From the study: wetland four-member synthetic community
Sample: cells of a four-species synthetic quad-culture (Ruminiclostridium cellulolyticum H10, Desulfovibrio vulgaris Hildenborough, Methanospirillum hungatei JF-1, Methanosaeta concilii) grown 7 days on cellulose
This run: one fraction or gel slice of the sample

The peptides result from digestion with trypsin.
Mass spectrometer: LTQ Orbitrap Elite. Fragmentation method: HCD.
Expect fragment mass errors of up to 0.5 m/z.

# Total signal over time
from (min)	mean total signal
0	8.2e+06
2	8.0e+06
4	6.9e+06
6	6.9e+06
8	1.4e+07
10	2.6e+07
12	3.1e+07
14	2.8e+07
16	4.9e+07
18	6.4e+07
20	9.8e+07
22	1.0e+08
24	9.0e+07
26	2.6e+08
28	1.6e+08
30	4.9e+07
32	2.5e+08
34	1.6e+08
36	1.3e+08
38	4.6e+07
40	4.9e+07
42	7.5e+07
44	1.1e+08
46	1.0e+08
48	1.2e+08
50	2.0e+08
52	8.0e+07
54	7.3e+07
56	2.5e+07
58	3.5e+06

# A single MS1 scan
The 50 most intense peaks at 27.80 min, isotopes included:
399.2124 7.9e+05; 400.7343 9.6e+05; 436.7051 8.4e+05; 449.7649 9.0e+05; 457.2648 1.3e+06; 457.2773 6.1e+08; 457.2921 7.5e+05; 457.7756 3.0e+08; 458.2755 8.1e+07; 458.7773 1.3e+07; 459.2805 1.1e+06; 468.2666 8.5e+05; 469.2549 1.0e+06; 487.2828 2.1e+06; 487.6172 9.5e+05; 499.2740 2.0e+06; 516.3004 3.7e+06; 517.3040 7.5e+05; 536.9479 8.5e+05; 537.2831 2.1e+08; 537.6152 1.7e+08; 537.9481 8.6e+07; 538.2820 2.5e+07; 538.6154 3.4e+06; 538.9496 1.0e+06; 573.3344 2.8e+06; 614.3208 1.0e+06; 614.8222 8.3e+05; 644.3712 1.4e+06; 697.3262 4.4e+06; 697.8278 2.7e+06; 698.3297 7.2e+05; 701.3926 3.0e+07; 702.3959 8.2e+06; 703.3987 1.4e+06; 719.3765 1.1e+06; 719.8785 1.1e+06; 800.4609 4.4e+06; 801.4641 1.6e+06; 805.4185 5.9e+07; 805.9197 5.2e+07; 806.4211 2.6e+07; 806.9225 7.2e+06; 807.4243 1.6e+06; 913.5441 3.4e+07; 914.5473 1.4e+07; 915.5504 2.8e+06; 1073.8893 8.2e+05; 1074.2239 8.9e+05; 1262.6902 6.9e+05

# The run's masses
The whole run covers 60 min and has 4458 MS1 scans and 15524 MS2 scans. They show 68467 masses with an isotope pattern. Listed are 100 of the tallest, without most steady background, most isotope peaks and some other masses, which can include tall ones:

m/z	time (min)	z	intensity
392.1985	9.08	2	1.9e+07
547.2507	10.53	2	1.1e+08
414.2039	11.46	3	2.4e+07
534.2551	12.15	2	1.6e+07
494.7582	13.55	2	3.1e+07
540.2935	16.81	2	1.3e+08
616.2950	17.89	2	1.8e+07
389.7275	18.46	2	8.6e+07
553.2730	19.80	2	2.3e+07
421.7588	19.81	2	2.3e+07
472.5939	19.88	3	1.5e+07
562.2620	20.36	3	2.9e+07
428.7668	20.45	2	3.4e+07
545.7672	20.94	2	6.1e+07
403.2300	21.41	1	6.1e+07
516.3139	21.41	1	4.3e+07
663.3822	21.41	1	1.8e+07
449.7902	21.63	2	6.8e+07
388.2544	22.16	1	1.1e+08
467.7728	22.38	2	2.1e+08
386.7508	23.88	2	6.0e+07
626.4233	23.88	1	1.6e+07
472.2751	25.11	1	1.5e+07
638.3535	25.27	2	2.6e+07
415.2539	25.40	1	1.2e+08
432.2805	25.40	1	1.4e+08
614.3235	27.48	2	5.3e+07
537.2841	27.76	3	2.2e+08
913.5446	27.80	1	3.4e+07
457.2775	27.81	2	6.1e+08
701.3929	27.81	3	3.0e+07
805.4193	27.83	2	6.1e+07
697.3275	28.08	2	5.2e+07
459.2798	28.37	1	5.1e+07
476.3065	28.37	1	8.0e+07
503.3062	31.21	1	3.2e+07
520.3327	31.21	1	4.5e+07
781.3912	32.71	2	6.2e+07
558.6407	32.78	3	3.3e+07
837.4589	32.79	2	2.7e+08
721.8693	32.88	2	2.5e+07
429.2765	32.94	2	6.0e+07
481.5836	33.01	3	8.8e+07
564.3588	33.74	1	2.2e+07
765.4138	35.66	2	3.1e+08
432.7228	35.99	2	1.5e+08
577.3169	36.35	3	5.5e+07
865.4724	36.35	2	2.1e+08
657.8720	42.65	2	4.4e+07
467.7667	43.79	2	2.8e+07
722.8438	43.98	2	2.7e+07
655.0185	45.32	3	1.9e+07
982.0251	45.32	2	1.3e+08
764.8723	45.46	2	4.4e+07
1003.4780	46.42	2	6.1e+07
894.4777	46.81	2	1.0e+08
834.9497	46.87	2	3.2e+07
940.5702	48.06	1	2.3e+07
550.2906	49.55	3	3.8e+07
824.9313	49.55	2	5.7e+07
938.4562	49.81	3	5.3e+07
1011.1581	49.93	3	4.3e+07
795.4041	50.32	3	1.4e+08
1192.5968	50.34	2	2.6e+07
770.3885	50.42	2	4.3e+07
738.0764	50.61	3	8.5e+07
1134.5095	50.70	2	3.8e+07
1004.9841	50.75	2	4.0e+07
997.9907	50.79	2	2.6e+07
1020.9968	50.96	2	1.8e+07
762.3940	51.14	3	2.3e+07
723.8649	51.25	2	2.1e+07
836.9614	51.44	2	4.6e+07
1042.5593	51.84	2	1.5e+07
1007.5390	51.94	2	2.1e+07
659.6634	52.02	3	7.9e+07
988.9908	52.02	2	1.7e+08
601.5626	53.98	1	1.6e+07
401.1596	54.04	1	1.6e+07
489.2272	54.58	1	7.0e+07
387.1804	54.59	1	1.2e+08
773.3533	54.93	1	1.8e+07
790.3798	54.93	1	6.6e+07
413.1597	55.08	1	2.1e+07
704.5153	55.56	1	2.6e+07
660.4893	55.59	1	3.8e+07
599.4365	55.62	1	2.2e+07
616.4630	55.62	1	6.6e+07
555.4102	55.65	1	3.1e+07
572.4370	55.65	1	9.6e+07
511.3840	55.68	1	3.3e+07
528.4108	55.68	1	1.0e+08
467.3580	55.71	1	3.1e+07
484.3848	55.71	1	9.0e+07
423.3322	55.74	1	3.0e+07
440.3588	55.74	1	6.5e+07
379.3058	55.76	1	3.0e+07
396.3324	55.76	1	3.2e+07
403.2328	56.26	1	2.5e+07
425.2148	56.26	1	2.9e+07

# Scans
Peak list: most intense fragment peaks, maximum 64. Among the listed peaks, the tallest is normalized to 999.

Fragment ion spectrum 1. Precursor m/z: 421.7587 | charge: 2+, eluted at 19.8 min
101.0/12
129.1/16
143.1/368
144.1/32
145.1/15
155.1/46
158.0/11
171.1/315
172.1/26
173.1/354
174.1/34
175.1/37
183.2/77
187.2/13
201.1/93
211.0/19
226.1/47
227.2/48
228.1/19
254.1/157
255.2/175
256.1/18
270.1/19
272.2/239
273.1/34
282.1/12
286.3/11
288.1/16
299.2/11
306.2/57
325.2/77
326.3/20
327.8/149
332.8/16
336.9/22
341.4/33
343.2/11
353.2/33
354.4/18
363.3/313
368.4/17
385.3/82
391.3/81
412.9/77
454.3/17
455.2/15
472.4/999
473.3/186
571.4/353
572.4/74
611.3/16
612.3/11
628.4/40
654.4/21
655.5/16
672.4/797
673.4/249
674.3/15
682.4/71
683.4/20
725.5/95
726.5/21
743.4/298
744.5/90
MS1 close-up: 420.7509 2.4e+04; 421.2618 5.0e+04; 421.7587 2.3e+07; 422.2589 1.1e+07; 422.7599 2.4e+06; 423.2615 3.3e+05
Peak identities: 175.1 y(1) | 385.3 y(3) | 472.4 y(4) | 571.4 y(5) | 672.4 y(6) | 336.9 y(6)²⁺ | 743.4 y(7) | 171.1 b(2) | 654.4 y(6)-H2O | 327.8 y(6)-H2O²⁺ | 725.5 y(7)-H2O | 353.2 b(4)-H2O | 143.1 a(2) | 254.1 b(3)-H2O or y(2)-H2O | 255.2 y(2)-NH3 or b(3)-NH3 | 272.2 b(3) or y(2) | 412.9 p-H2O²⁺ | 473.3 y(4) 13C | 572.4 y(5) 13C | 673.4 y(6) 13C | 744.5 y(7) 13C
Peptide matches:
* VATVSLPR 0.99

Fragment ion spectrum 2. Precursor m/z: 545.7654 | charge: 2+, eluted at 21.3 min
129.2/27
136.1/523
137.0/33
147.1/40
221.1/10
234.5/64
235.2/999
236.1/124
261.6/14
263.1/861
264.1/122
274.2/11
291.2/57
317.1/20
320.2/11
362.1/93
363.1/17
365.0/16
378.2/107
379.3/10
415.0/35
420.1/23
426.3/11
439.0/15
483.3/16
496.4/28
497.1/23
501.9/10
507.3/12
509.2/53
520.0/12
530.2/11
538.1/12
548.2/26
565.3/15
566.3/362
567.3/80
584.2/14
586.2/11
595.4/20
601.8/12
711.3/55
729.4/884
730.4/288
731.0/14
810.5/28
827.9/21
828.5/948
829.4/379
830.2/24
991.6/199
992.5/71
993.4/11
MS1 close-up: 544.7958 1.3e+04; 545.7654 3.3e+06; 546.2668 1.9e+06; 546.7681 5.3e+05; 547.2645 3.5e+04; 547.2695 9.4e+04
Peak identities: 147.1 y(1) | 291.2 y(3) | 378.2 y(4) | 509.2 y(5) | 566.3 y(6) | 729.4 y(7) | 828.5 y(8) | 415.0 y(8)²⁺ | 991.6 y(9) | 496.4 y(9)²⁺ | 263.1 b(2) | 362.1 b(3) | 129.2 y(1)-H2O | 548.2 y(6)-H2O | 711.3 y(7)-H2O | 810.5 y(8)-H2O | 235.2 a(2) | 136.1 imm(Y) | 363.1 b(3) 13C | 379.3 y(4) 13C | 567.3 y(6) 13C | 730.4 y(7) 13C | 829.4 y(8) 13C | 992.5 y(9) 13C
Peptide matches:
* VYVYGMSGSK 0.99

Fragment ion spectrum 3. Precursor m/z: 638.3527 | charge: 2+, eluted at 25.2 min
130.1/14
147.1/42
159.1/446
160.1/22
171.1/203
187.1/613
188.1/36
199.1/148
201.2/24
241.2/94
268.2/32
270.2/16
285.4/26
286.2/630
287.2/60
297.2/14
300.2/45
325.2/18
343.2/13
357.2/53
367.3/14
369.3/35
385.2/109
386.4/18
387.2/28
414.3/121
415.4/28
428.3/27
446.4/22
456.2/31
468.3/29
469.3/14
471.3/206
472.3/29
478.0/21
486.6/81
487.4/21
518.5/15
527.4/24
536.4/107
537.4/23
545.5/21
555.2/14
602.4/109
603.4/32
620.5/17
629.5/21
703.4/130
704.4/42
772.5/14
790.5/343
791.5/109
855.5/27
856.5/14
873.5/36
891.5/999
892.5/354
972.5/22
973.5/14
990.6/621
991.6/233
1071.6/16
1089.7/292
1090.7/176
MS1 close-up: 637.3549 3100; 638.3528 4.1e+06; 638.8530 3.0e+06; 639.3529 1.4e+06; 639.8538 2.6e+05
Peak identities: 147.1 y(1) | 414.3 y(4) | 471.3 y(5) | 602.4 y(6) | 703.4 y(7) | 790.5 y(8) | 891.5 y(9) | 446.4 y(9)²⁺ | 990.6 y(10) | 1089.7 y(11) | 187.1 b(2) | 286.2 b(3) | 385.2 b(4) | 300.2 y(3)-NH3 | 873.5 y(9)-H2O | 972.5 y(10)-H2O | 1071.6 y(11)-H2O | 536.4 y(11)-H2O²⁺ | 268.2 b(3)-H2O | 367.3 b(4)-H2O | 468.3 b(5)-H2O | 159.1 a(2) | 357.2 a(4) | 629.5 p-H2O²⁺ | 386.4 b(4) 13C | 415.4 y(4) 13C | 472.3 y(5) 13C | 603.4 y(6) 13C | 704.4 y(7) 13C | 791.5 y(8) 13C | 892.5 y(9) 13C | 991.6 y(10) 13C | 1090.7 y(11) 13C
Peptide matches:
* SVVVTSTMGPGIK 0.99

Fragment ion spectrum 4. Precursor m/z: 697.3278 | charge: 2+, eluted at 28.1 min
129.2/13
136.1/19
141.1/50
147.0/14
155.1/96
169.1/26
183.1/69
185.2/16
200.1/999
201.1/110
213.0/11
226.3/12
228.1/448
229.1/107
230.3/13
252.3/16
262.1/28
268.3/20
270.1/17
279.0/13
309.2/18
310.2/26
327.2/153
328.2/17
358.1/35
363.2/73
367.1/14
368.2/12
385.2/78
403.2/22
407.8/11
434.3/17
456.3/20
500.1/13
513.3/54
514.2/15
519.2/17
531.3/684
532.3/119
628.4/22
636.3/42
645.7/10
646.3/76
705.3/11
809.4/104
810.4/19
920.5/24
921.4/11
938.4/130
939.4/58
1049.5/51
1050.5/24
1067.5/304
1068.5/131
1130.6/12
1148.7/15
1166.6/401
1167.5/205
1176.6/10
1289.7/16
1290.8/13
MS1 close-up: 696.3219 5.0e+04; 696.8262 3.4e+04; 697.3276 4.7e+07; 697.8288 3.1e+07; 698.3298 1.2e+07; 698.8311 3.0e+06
Peak identities: 262.1 y(2) | 363.2 y(3) | 434.3 y(4) | 531.3 y(5) | 646.3 y(6) | 809.4 y(7) | 938.4 y(8) | 1067.5 y(9) | 1166.6 y(10) | 228.1 b(2) | 327.2 b(3) | 456.3 b(4) | 513.3 y(5)-H2O | 628.4 y(6)-H2O | 920.5 y(8)-H2O | 1049.5 y(9)-H2O | 310.2 b(3)-NH3 | 200.1 a(2) | 136.1 imm(Y) | 532.3 y(5) 13C | 810.4 y(7) 13C | 939.4 y(8) 13C | 1068.5 y(9) 13C | 1167.5 y(10) 13C
Peptide matches:
* NIVEEYDPATDK 0.99

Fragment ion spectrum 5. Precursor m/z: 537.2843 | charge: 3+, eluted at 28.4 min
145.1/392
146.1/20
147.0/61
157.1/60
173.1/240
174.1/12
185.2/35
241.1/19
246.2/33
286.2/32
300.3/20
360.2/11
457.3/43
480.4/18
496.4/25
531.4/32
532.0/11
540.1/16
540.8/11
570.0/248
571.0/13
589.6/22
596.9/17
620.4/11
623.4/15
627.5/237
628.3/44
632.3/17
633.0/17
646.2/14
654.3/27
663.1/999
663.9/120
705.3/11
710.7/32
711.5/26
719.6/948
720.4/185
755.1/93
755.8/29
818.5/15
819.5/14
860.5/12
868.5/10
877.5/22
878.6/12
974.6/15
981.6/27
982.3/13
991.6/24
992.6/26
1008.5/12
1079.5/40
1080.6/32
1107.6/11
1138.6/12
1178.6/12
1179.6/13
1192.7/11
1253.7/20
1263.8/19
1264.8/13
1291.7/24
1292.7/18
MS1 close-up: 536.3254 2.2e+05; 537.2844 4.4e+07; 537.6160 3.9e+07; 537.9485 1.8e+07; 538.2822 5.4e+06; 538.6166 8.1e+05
Peak identities: 147.0 y(1) | 246.2 y(2) | 457.3 y(4) | 877.5 y(7) | 991.6 y(8) | 496.4 y(8)²⁺ | 1138.6 y(9) | 570.0 y(9)²⁺ | 627.5 y(10)²⁺ | 663.1 y(11)²⁺ | 719.6 y(12)²⁺ | 755.1 y(13)²⁺ | 173.1 b(2) | 286.2 b(3) | 145.1 a(2) | 531.4 p-H2O³⁺ | 878.6 y(7) 13C
Peptide matches:
* TAIADFNTRYPNVK 0.99

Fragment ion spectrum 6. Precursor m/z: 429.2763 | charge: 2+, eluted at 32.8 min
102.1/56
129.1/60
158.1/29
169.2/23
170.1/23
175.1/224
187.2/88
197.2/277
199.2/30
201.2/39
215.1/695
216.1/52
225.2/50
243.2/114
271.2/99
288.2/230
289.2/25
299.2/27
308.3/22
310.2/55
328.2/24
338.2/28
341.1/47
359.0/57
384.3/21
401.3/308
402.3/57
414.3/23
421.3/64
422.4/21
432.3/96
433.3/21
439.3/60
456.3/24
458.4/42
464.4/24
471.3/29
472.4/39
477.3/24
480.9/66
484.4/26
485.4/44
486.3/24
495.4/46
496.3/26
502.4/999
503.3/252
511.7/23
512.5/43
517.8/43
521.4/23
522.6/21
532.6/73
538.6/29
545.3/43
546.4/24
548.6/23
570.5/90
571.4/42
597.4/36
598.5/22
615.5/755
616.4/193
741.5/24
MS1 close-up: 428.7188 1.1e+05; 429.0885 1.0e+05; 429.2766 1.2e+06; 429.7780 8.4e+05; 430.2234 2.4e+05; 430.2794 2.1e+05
Peak identities: 175.1 y(1) | 288.2 y(2) | 401.3 y(3) | 502.4 y(4) | 615.5 y(5) | 243.2 b(2) | 570.5 b(5) | 158.1 y(1)-NH3 | 271.2 y(2)-NH3 | 384.3 y(3)-NH3 | 484.4 y(4)-H2O | 485.4 y(4)-NH3 | 597.4 y(5)-H2O | 225.2 b(2)-H2O | 338.2 b(3)-H2O | 439.3 b(4)-H2O | 102.1 a(1) | 215.1 a(2) | 328.2 a(3) | 402.3 y(3) 13C | 503.3 y(4) 13C | 571.4 b(5) 13C | 616.4 y(5) 13C
Peptide matches:
* EIITILR 0.95

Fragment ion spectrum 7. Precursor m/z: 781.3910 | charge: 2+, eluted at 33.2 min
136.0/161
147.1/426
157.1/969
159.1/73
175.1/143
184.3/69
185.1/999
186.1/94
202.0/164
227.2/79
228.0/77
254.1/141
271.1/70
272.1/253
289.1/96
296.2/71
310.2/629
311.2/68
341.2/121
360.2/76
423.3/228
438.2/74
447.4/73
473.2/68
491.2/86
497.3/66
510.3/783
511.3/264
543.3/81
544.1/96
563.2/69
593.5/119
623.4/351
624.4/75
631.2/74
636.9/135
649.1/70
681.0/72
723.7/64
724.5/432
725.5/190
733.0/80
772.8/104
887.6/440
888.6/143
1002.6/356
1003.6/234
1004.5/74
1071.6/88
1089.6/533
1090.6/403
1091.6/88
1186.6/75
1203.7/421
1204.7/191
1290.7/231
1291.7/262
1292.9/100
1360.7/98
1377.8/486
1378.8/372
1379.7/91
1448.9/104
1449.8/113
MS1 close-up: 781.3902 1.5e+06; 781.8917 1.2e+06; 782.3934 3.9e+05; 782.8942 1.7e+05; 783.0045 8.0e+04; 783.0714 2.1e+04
Peak identities: 147.1 y(1) | 310.2 y(2) | 423.3 y(3) | 510.3 y(4) | 623.4 y(5) | 724.5 y(6) | 887.6 y(7) | 1002.6 y(8) | 1089.6 y(9) | 1203.7 y(10) | 1290.7 y(11) | 1377.8 y(12) | 1448.9 y(13) | 185.1 b(2) | 272.1 b(3) | 473.2 b(5) | 1071.6 y(9)-H2O | 1186.6 y(10)-NH3 | 593.5 y(10)-H2O²⁺ | 636.9 y(11)-H2O²⁺ | 1360.7 y(12)-NH3 | 254.1 b(3)-H2O | 341.2 b(4)-H2O | 543.3 b(6)-NH3 | 157.1 a(2) | 136.0 imm(Y) | 511.3 y(4) 13C | 624.4 y(5) 13C | 725.5 y(6) 13C | 888.6 y(7) 13C | 1003.6 y(8) 13C | 1090.6 y(9) 13C | 1204.7 y(10) 13C | 1378.8 y(12) 13C | 1449.8 y(13) 13C
Peptide matches:
* LASSNSDYTISLYK 0.99

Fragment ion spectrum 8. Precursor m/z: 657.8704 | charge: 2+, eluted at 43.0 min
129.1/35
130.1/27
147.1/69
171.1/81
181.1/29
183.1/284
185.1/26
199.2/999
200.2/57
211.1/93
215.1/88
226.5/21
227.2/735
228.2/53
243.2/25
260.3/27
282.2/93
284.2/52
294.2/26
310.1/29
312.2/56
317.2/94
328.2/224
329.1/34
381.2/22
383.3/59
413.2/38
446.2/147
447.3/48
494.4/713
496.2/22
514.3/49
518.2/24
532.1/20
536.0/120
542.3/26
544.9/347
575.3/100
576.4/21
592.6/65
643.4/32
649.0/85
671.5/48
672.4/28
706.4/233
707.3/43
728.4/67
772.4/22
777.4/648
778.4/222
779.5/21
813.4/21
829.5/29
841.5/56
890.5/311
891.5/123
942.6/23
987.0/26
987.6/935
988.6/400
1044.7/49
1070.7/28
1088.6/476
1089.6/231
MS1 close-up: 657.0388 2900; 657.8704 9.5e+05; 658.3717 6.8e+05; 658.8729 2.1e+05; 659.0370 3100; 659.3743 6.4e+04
Peak identities: 147.1 y(1) | 260.3 y(2) | 317.2 y(3) | 446.2 y(4) | 575.3 y(5) | 706.4 y(6) | 777.4 y(7) | 890.5 y(8) | 987.6 y(9) | 494.4 y(9)²⁺ | 1088.6 y(10) | 544.9 y(10)²⁺ | 227.2 b(2) | 328.2 b(3) | 129.1 y(1)-H2O | 243.2 y(2)-NH3 | 1070.7 y(10)-H2O | 536.0 y(10)-H2O²⁺ | 310.1 b(3)-H2O | 199.2 a(2) | 841.5 a(8) | 649.0 p-H2O²⁺ | 447.3 y(4) 13C | 576.4 y(5) 13C | 707.3 y(6) 13C | 778.4 y(7) 13C | 891.5 y(8) 13C | 988.6 y(9) 13C | 1089.6 y(10) 13C
Peptide matches:
* LITPIAMEEGLK 0.99

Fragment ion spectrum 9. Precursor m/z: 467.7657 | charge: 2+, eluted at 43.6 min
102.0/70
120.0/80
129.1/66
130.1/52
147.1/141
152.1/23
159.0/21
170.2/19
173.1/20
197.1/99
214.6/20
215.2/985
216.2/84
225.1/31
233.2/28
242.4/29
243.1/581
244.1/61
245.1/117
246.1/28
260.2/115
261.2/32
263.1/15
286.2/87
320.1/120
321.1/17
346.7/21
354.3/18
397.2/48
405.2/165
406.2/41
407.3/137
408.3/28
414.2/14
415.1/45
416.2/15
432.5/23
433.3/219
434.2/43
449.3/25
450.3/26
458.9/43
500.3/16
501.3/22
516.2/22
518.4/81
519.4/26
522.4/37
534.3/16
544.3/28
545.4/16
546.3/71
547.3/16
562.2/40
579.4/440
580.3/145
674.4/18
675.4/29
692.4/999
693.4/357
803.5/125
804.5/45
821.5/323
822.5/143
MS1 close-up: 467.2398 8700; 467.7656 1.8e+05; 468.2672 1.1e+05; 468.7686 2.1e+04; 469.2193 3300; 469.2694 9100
Peak identities: 147.1 y(1) | 260.2 y(2) | 407.3 y(3) | 522.4 y(4) | 579.4 y(5) | 692.4 y(6) | 821.5 y(7) | 243.1 b(2) | 129.1 y(1)-H2O | 674.4 y(6)-H2O | 803.5 y(7)-H2O | 225.1 b(2)-H2O | 215.2 a(2) | 458.9 p-H2O²⁺ | 120.0 imm(F) | 408.3 y(3) 13C | 580.3 y(5) 13C | 693.4 y(6) 13C | 822.5 y(7) 13C
Peptide matches:
* LEIGDFIK 0.99

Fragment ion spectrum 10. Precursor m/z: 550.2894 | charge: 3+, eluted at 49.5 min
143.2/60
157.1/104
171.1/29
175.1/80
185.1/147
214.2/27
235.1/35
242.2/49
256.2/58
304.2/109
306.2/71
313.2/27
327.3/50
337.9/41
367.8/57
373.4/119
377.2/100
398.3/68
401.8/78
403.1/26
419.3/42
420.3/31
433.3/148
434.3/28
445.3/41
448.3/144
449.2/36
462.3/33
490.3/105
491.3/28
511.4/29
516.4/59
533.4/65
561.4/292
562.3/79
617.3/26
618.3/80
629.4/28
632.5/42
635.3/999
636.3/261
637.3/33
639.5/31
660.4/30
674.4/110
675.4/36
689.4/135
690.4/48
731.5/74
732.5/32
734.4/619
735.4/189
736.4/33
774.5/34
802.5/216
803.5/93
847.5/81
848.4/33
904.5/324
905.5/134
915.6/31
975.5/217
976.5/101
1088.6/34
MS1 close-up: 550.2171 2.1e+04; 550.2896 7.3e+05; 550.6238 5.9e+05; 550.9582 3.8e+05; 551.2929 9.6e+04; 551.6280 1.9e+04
Peak identities: 175.1 y(1) | 304.2 y(2) | 433.3 y(3) | 635.3 y(5) | 734.4 y(6) | 367.8 y(6)²⁺ | 847.5 y(7) | 904.5 y(8) | 975.5 y(9) | 1088.6 y(10) | 185.1 b(2) | 256.2 b(3) | 327.3 b(4) | 490.3 b(5) | 561.4 b(6) | 674.4 b(7) | 373.4 b(8)²⁺ | 802.5 b(9) | 401.8 b(9)²⁺ | 915.6 b(10) | 617.3 y(5)-H2O | 618.3 y(5)-NH3 | 462.3 a(5) | 533.4 a(6) | 157.1 a(2) or y(1)-H2O | 434.3 y(3) 13C | 491.3 b(5) 13C | 562.3 b(6) 13C | 636.3 y(5) 13C | 675.4 b(7) 13C | 735.4 y(6) 13C | 803.5 b(9) 13C | 848.4 y(7) 13C | 905.5 y(8) 13C | 976.5 y(9) 13C
Peptide matches:
* IAAAYAIAGLVSDEER 0.99

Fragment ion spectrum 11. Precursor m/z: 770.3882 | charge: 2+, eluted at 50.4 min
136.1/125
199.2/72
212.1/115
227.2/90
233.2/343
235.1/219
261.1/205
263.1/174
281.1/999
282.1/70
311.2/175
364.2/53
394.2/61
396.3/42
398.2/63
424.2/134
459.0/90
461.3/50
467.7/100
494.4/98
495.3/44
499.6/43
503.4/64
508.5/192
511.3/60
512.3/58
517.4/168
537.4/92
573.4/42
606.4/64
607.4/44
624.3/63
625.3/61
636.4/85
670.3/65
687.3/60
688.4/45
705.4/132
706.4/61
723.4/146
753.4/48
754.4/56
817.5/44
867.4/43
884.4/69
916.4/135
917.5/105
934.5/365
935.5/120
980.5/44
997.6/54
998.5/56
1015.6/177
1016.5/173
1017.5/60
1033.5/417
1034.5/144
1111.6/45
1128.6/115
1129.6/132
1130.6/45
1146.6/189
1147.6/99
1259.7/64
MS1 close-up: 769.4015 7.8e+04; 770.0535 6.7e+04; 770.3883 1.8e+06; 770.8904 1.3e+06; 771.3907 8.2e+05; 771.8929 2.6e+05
Peak identities: 281.1 y(2) | 394.2 y(3) | 606.4 y(5) | 817.5 y(7) | 263.1 b(2) | 364.2 b(3) | 636.4 b(6) | 723.4 b(7) | 934.5 b(9) | 1033.5 b(10) | 1146.6 b(11) | 705.4 b(7)-H2O | 916.4 b(9)-H2O | 1015.6 b(10)-H2O | 1128.6 b(11)-H2O | 1129.6 b(11)-NH3 | 235.1 a(2) | 136.1 imm(Y) | 935.5 b(9) 13C | 1034.5 b(10) 13C | 1130.6 b(11)-NH3 13C | 1147.6 b(11) 13C
Peptide matches:
* VYTGTNSPNVLLFD 0.99

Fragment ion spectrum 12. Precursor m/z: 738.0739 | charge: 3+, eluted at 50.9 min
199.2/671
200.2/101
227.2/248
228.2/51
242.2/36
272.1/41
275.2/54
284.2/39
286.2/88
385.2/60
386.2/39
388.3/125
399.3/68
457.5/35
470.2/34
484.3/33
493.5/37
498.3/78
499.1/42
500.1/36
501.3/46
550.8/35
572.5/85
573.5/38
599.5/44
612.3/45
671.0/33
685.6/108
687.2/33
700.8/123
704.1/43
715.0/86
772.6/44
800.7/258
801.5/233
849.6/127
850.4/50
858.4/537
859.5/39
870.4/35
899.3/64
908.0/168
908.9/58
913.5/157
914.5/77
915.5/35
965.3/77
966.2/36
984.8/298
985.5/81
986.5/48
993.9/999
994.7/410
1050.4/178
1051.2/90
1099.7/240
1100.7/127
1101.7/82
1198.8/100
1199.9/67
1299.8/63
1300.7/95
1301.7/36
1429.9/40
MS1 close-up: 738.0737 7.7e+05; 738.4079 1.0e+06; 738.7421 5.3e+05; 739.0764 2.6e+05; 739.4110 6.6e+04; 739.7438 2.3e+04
Peak identities: 275.2 y(2) | 388.3 y(3) | 501.3 y(4) | 572.5 y(5) | 685.6 y(6) | 800.7 y(7) | 1099.7 y(10) | 1198.8 y(11) | 715.0 y(13)²⁺ | 772.6 y(14)²⁺ | 858.4 y(16)²⁺ | 908.0 y(17)²⁺ | 965.3 y(18)²⁺ | 993.9 y(19)²⁺ | 1050.4 y(20)²⁺ | 700.8 y(20)³⁺ | 227.2 b(2) | 284.2 b(3) | 399.3 b(4) | 498.3 b(5) | 612.3 b(6) | 913.5 b(9) | 199.2 a(2) | 984.8 y(9) or y(19)-H2O²⁺ | 573.5 y(5) 13C | 914.5 b(9) 13C | 1100.7 y(10) 13C | 1199.9 y(11) 13C
Peptide matches:
* LLGDVNGDETVDAIDLAILKK 0.99

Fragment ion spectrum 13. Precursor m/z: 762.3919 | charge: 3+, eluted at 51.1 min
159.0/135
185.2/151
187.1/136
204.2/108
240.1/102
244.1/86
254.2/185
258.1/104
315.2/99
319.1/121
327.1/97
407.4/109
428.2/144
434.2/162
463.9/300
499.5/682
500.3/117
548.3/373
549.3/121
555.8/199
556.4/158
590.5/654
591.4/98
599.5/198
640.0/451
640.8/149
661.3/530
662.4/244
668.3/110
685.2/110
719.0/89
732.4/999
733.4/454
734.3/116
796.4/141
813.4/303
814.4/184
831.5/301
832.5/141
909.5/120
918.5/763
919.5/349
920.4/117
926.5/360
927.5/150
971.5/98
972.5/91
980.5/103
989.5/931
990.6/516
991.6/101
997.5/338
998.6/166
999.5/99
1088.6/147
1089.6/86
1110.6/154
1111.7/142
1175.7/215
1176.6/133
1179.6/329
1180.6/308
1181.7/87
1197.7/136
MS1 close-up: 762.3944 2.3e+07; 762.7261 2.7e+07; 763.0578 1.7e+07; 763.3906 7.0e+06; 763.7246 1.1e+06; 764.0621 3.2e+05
Peak identities: 204.2 y(2) | 319.1 y(3) | 434.2 y(4) | 548.3 y(5) | 661.3 y(6) | 732.4 y(7) | 831.5 y(8) | 918.5 y(9) | 989.5 y(10) | 1088.6 y(11) | 1175.7 y(12) | 185.2 b(2) | 428.2 b(4) | 556.4 b(6) | 813.4 b(8) | 463.9 b(9)²⁺ | 997.5 b(10) | 1110.6 b(11) | 555.8 b(11)²⁺ | 1197.7 b(12) | 599.5 b(12)²⁺ | 971.5 y(10)-H2O | 668.3 b(7)-NH3 | 796.4 b(8)-NH3 | 909.5 b(9)-NH3 | 980.5 b(10)-NH3 | 1179.6 b(12)-H2O | 590.5 b(12)-H2O²⁺ | 640.0 b(13)-H2O²⁺ | 719.0 b(15)-H2O²⁺ | 499.5 b(10)²⁺ or b(5) | 926.5 b(9) or b(19)²⁺ | 549.3 y(5) 13C | 662.4 y(6) 13C | 733.4 y(7) 13C | 814.4 b(8) 13C | 832.5 y(8) 13C | 919.5 y(9) 13C | 990.6 y(10) 13C | 998.6 b(10) 13C | 1089.6 y(11) 13C | 1176.6 y(12) 13C | 1180.6 b(12)-H2O 13C
Peptide matches:
* LANEAGEQIALSVASVALNDDGK 0.99

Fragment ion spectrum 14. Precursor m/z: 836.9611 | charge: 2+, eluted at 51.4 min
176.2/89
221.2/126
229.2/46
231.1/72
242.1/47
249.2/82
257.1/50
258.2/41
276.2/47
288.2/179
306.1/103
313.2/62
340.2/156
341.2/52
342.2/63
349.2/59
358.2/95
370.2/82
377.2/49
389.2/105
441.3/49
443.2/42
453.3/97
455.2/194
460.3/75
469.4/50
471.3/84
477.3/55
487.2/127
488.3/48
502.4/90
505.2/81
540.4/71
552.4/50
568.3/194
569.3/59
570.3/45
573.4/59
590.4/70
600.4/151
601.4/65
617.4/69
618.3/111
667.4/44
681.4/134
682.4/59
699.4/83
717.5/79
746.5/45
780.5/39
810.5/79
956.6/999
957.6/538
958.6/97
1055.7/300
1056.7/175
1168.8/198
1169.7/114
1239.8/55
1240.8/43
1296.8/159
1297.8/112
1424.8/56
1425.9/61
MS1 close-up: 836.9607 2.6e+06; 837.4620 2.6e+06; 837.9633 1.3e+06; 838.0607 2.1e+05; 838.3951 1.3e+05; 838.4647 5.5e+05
Peak identities: 276.2 y(2) | 389.2 y(3) | 502.4 y(4) | 617.4 y(5) | 746.5 y(6) | 956.6 y(8) | 1055.7 y(9) | 1168.8 y(10) | 1239.8 y(11) | 1296.8 y(12) | 1424.8 y(14) | 249.2 b(2) | 306.1 b(3) | 377.2 b(4) | 505.2 b(6) | 618.3 b(7) | 717.5 b(8) | 1056.7 b(11) | 231.1 b(2)-H2O | 288.2 b(3)-H2O | 487.2 b(6)-H2O | 699.4 b(8)-H2O | 221.2 a(2) | 349.2 a(4) | 477.3 a(6) | 590.4 a(7) | 600.4 b(7)-H2O or y(5)-NH3 | 957.6 y(8) 13C | 1169.7 y(10) 13C | 1240.8 y(11) 13C | 1297.8 y(12) 13C | 1425.9 y(14) 13C
Peptide matches:
* FTGAGALVPLEDIIEK 0.99

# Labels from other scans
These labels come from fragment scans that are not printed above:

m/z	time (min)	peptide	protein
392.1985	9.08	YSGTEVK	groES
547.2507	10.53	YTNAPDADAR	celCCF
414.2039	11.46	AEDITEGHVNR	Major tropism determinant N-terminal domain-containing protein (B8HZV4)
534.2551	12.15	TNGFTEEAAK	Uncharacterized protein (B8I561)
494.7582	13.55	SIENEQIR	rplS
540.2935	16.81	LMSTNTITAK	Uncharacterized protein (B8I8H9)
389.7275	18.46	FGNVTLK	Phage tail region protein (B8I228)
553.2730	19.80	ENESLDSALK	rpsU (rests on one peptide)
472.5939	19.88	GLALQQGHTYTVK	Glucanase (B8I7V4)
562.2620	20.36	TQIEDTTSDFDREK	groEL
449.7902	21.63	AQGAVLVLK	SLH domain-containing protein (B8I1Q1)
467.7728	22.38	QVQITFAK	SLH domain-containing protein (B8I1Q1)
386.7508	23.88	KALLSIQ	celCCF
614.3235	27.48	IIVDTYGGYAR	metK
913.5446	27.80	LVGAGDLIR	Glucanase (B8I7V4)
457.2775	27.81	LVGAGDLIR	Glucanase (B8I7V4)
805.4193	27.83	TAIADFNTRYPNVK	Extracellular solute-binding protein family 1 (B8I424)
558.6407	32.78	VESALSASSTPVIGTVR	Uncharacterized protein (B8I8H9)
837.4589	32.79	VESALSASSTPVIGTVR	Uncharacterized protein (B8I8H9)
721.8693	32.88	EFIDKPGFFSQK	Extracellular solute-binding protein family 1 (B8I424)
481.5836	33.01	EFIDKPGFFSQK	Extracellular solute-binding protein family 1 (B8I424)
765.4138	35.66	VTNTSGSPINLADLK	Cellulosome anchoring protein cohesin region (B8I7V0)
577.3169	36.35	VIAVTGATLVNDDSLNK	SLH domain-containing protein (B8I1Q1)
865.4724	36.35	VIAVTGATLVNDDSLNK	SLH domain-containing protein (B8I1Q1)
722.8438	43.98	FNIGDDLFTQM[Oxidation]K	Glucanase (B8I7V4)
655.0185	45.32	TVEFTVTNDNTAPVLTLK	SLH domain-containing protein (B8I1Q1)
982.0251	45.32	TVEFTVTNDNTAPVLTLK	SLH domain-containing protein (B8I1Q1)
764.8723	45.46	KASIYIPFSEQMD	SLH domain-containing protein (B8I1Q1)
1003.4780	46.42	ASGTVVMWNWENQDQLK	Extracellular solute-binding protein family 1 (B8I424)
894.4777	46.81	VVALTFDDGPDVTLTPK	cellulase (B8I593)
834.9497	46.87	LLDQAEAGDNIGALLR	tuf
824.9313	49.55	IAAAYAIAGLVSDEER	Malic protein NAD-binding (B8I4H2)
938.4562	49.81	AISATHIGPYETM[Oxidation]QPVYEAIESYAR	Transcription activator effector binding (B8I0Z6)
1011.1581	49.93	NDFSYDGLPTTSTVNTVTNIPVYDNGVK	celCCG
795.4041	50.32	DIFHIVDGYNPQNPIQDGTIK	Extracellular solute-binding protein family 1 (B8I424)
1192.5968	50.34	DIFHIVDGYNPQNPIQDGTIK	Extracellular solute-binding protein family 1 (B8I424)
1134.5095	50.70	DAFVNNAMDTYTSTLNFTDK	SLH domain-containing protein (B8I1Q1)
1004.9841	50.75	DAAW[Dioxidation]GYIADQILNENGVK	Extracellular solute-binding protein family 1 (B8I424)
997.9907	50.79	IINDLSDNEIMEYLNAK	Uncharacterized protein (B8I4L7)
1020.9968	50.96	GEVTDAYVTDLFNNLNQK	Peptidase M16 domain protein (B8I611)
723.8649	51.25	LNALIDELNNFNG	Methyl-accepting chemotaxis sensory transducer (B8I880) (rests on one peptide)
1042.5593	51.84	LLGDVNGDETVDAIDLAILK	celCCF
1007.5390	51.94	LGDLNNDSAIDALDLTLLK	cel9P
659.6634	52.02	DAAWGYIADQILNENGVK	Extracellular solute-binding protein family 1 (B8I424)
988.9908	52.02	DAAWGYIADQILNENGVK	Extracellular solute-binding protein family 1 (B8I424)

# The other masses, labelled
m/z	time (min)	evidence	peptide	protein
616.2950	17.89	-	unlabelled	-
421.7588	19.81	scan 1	VATVSLPR	Trypsin (P00761) of Sus scrofa, a contaminant
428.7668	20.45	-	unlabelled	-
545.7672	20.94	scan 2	VYVYGMSGSK	Uncharacterized protein (B8I7H4)
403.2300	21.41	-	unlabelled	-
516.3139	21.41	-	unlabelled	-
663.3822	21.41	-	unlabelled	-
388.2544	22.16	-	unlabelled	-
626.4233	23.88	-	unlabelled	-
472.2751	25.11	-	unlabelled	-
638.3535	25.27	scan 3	SVVVTSTMGPGIK	rplA
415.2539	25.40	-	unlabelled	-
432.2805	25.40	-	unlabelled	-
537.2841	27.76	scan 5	TAIADFNTRYPNVK	Extracellular solute-binding protein family 1 (B8I424)
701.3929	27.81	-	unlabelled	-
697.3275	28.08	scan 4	NIVEEYDPATDK	Kelch repeat protein (B8I4E2)
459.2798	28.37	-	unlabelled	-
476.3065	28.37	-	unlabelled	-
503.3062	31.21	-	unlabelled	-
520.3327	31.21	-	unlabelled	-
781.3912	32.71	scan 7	LASSNSDYTISLYK	Uncharacterized protein (B8I5X0)
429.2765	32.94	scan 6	EIITILR	rpsJ
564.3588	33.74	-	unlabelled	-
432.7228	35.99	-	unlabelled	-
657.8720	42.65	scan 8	LITPIAMEEGLK	tuf
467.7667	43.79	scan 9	LEIGDFIK	rplS
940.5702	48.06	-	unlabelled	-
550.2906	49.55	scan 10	IAAAYAIAGLVSDEER	Malic protein NAD-binding (B8I4H2)
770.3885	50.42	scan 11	VYTGTNSPNVLLFD	Uncharacterized protein (B8I8H9)
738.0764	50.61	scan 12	LLGDVNGDETVDAIDLAILKK	celCCF
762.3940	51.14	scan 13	LANEAGEQIALSVASVALNDDGK	SLH domain-containing protein (B8I1Q1)
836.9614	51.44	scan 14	FTGAGALVPLEDIIEK	Extracellular solute-binding protein family 1 (B8I4I4)
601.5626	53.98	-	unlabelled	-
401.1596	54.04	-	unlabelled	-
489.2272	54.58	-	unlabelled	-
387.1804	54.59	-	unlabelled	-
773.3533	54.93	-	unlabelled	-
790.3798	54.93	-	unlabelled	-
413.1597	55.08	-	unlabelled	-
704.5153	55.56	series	likely an ethoxylated polymer, in a series with steps of C2H4O	-
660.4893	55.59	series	likely an ethoxylated polymer, in a series with steps of C2H4O	-
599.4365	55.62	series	likely an ethoxylated polymer, in a series with steps of C2H4O	-
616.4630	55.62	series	likely an ethoxylated polymer, in a series with steps of C2H4O	-
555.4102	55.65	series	likely an ethoxylated polymer, in a series with steps of C2H4O	-
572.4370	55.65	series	likely an ethoxylated polymer, in a series with steps of C2H4O	-
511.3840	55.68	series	likely an ethoxylated polymer, in a series with steps of C2H4O	-
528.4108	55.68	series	likely an ethoxylated polymer, in a series with steps of C2H4O	-
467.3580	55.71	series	likely an ethoxylated polymer, in a series with steps of C2H4O	-
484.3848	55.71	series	likely an ethoxylated polymer, in a series with steps of C2H4O	-
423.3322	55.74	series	likely an ethoxylated polymer, in a series with steps of C2H4O	-
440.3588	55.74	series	likely an ethoxylated polymer, in a series with steps of C2H4O	-
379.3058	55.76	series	likely an ethoxylated polymer, in a series with steps of C2H4O	-
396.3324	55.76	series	likely an ethoxylated polymer, in a series with steps of C2H4O	-
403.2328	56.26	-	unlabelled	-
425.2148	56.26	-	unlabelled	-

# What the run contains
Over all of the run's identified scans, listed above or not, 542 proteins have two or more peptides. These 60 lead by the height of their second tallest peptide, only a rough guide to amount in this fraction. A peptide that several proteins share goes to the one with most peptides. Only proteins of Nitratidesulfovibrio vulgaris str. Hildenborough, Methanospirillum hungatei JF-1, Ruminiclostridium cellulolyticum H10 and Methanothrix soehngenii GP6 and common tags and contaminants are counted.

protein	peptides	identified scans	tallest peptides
SLH domain-containing protein (Ccel_3398, B8I1Q1)	96	427	2.1e+08 2.1e+08 1.3e+08
Extracellular solute-binding protein family 1 (Ccel_2112, B8I424)	54	462	2.2e+08 1.7e+08 1.4e+08
Uncharacterized protein (Ccel_0835, B8I8H9)	15	87	2.7e+08 1.3e+08 4.3e+07
Endoglucanase F (celCCF, P37698)	37	150	1.1e+08 8.5e+07 6.0e+07
Elongation factor Tu (tuf, B8I5N8)	20	117	4.4e+07 3.2e+07 1.3e+07
Chaperonin GroEL (groEL, B8I5W0)	21	75	6.3e+07 2.9e+07 4.9e+06
Large ribosomal subunit protein bL19 (rplS, B8I7T6)	3	12	3.1e+07 2.8e+07 5.1e+04
Glucanase (Ccel_0732, B8I7V4)	45	262	6.1e+08 2.7e+07 1.5e+07
Kelch repeat protein (Ccel_0108, B8I4E2)	24	127	5.2e+07 1.1e+07 5.6e+06
Cellulosome anchoring protein cohesin region (Ccel_0728, B8I7V0)	44	112	3.1e+08 1.1e+07 8.6e+06
Endoglucanase G (celCCG, P37700)	15	37	4.3e+07 9.2e+06 5.5e+06
cellulase (Ccel_0286, B8I593)	13	39	1.0e+08 8.0e+06 1.5e+06
DivIVA family protein (Ccel_0600, B8I757)	7	46	1.2e+07 7.1e+06 1.7e+06
Aldehyde-alcohol dehydrogenase (Ccel_3198, B8I0G2)	23	82	1.1e+07 7.0e+06 4.5e+06
Trigger factor (tig, B8I8F4)	10	33	1.0e+07 6.4e+06 2.2e+06
Small ribosomal subunit protein uS13 (rpsM, B8I805)	7	14	9.0e+06 6.4e+06 1.7e+06
PpiC-type peptidyl-prolyl cis-trans isomerase (Ccel_0751, B8I7X2)	5	14	1.2e+07 5.6e+06 1.3e+06
ATP-dependent Clp protease proteolytic subunit (clpP, B8I8F5)	6	64	1.2e+07 5.0e+06 8.6e+05
Phage tail region protein (Ccel_1502, B8I228)	5	41	8.6e+07 5.0e+06 6.4e+05
Argininosuccinate synthase (argG, B8I1A1)	5	9	1.2e+07 4.8e+06 1.9e+05
Malic protein NAD-binding (Ccel_0138, B8I4H2)	6	33	5.7e+07 4.7e+06 7.5e+05
Multifunctional fusion protein (tpiA, B8I4U5)	6	13	4.9e+06 4.3e+06 1.0e+06
Extracellular solute-binding protein family 1 (Ccel_2997, B8I8V9)	10	56	1.1e+07 4.1e+06 5.8e+05
Phospho-2-dehydro-3-deoxyheptonate aldolase (Ccel_2071, B8I3Y3)	3	13	1.3e+07 4.1e+06 2.4e+06
Endo-1,4-beta-xylanase (Ccel_0750, B8I7X1)	19	135	1.2e+07 3.7e+06 1.9e+06
Peptidase M16 domain protein (Ccel_2447, B8I611)	15	24	1.8e+07 3.7e+06 2.8e+06
Uncharacterized protein (Ccel_3336, B8I1J0)	5	22	3.8e+06 3.7e+06 7.0e+04
Co-chaperonin GroES (groES, B8I5V9)	6	14	1.9e+07 3.6e+06 3.4e+06
2-isopropylmalate synthase (leuA, B8I1T7)	6	30	5.4e+06 3.5e+06 5.4e+05
Ketol-acid reductoisomerase (NADP(+)) (ilvC, B8I1T8)	9	54	6.5e+06 3.4e+06 1.6e+06
Sporulation protein YtfJ (Ccel_0378, B8I5U6)	3	6	3.9e+06 3.3e+06 4.8e+04
Small ribosomal subunit protein bS18 (rpsR, B8I3W8)	3	15	1.3e+07 3.2e+06 5.3e+05
Large ribosomal subunit protein bL12 (rplL, B8I5N1)	8	10	7.3e+06 3.2e+06 1.0e+06
Extracellular solute-binding protein family 1 (Ccel_0145, B8I4H9)	11	50	1.2e+07 3.0e+06 4.6e+05
Large ribosomal subunit protein uL16 (rplP, B8I7Y6)	5	10	3.4e+06 3.0e+06 1.4e+06
Major tropism determinant N-terminal domain-containing protein (Ccel_1095, B8HZV4)	13	74	2.4e+07 2.9e+06 1.2e+06
Translation initiation factor IF-2 (infB, B8I6E7)	6	20	4.1e+06 2.7e+06 1.3e+05
Peptidase S1 and S6 chymotrypsin/Hap (Ccel_1719, B8I2S7)	6	11	4.1e+06 2.7e+06 4.0e+05
Type 3a cellulose-binding domain protein (Ccel_1491, B8I218)	16	59	6.8e+06 2.6e+06 2.6e+06
Extracellular solute-binding protein family 1 (Ccel_1133, B8HZZ0)	13	56	5.2e+06 2.5e+06 2.0e+06
Histone family protein DNA-binding protein (Ccel_2424, B8I5L8)	10	33	1.3e+07 2.5e+06 3.6e+05
Transcription attenuation protein MtrB (Ccel_1460, B8I1Y8)	2	6	9.6e+06 2.5e+06
Large ribosomal subunit protein uL1 (rplA, B8I5M9)	9	35	2.6e+07 2.4e+06 4.5e+05
Glucanase (cel9P, Q0PRM9)	8	19	2.1e+07 2.4e+06 7.9e+05
Large ribosomal subunit protein uL6 (rplF, B8I7Z4)	3	17	4.6e+06 2.4e+06 1.7e+05
Protein translocase subunit SecA (secA, B8I1Y5)	9	20	3.4e+06 2.3e+06 4.5e+05
Chaperone protein DnaK (dnaK, B8I305)	11	19	1.2e+07 2.2e+06 1.3e+06
Endoglucanase A (celCCA, P17901)	11	34	6.8e+06 2.1e+06 1.4e+06
Large ribosomal subunit protein uL5 (rplE, B8I7Z1)	8	26	2.7e+06 2.0e+06 1.4e+05
Transcription activator effector binding (Ccel_3263, B8I0Z6)	7	52	5.3e+07 1.9e+06 9.3e+05
Uncharacterized protein (Ccel_0254, B8I561)	16	21	1.6e+07 1.9e+06 5.1e+05
Ig-like, group 2 (Ccel_3406, B8I1Q9)	10	34	3.7e+06 1.8e+06 4.1e+05
UvrD-like helicase ATP-binding domain-containing protein (Ccel_1050, B8I9F0)	5	8	4.9e+06 1.8e+06 4.0e+05
Peptidase S1 and S6 chymotrypsin/Hap (Ccel_1890, B8I395)	4	8	6.7e+06 1.8e+06 6.0e+05
Pyruvate:ferredoxin oxidoreductase (Ccel_0016, B8I3S7)	11	46	1.8e+06 1.7e+06 8.5e+05
Large ribosomal subunit protein uL2 (rplB, B8I7Y2)	7	34	6.5e+06 1.7e+06 5.9e+05
Band 7 protein (Ccel_1382, B8I1D8)	10	26	2.4e+06 1.7e+06 6.1e+05
Uncharacterized protein (Ccel_3182, B8I0E6)	6	25	2.4e+06 1.7e+06 7.0e+05
Lysine--tRNA ligase (lysS, B8I5W4)	5	11	2.7e+06 1.6e+06 1.4e+05
Small ribosomal subunit protein uS8 (rpsH, B8I7Z3)	4	17	4.1e+06 1.5e+06 4.4e+05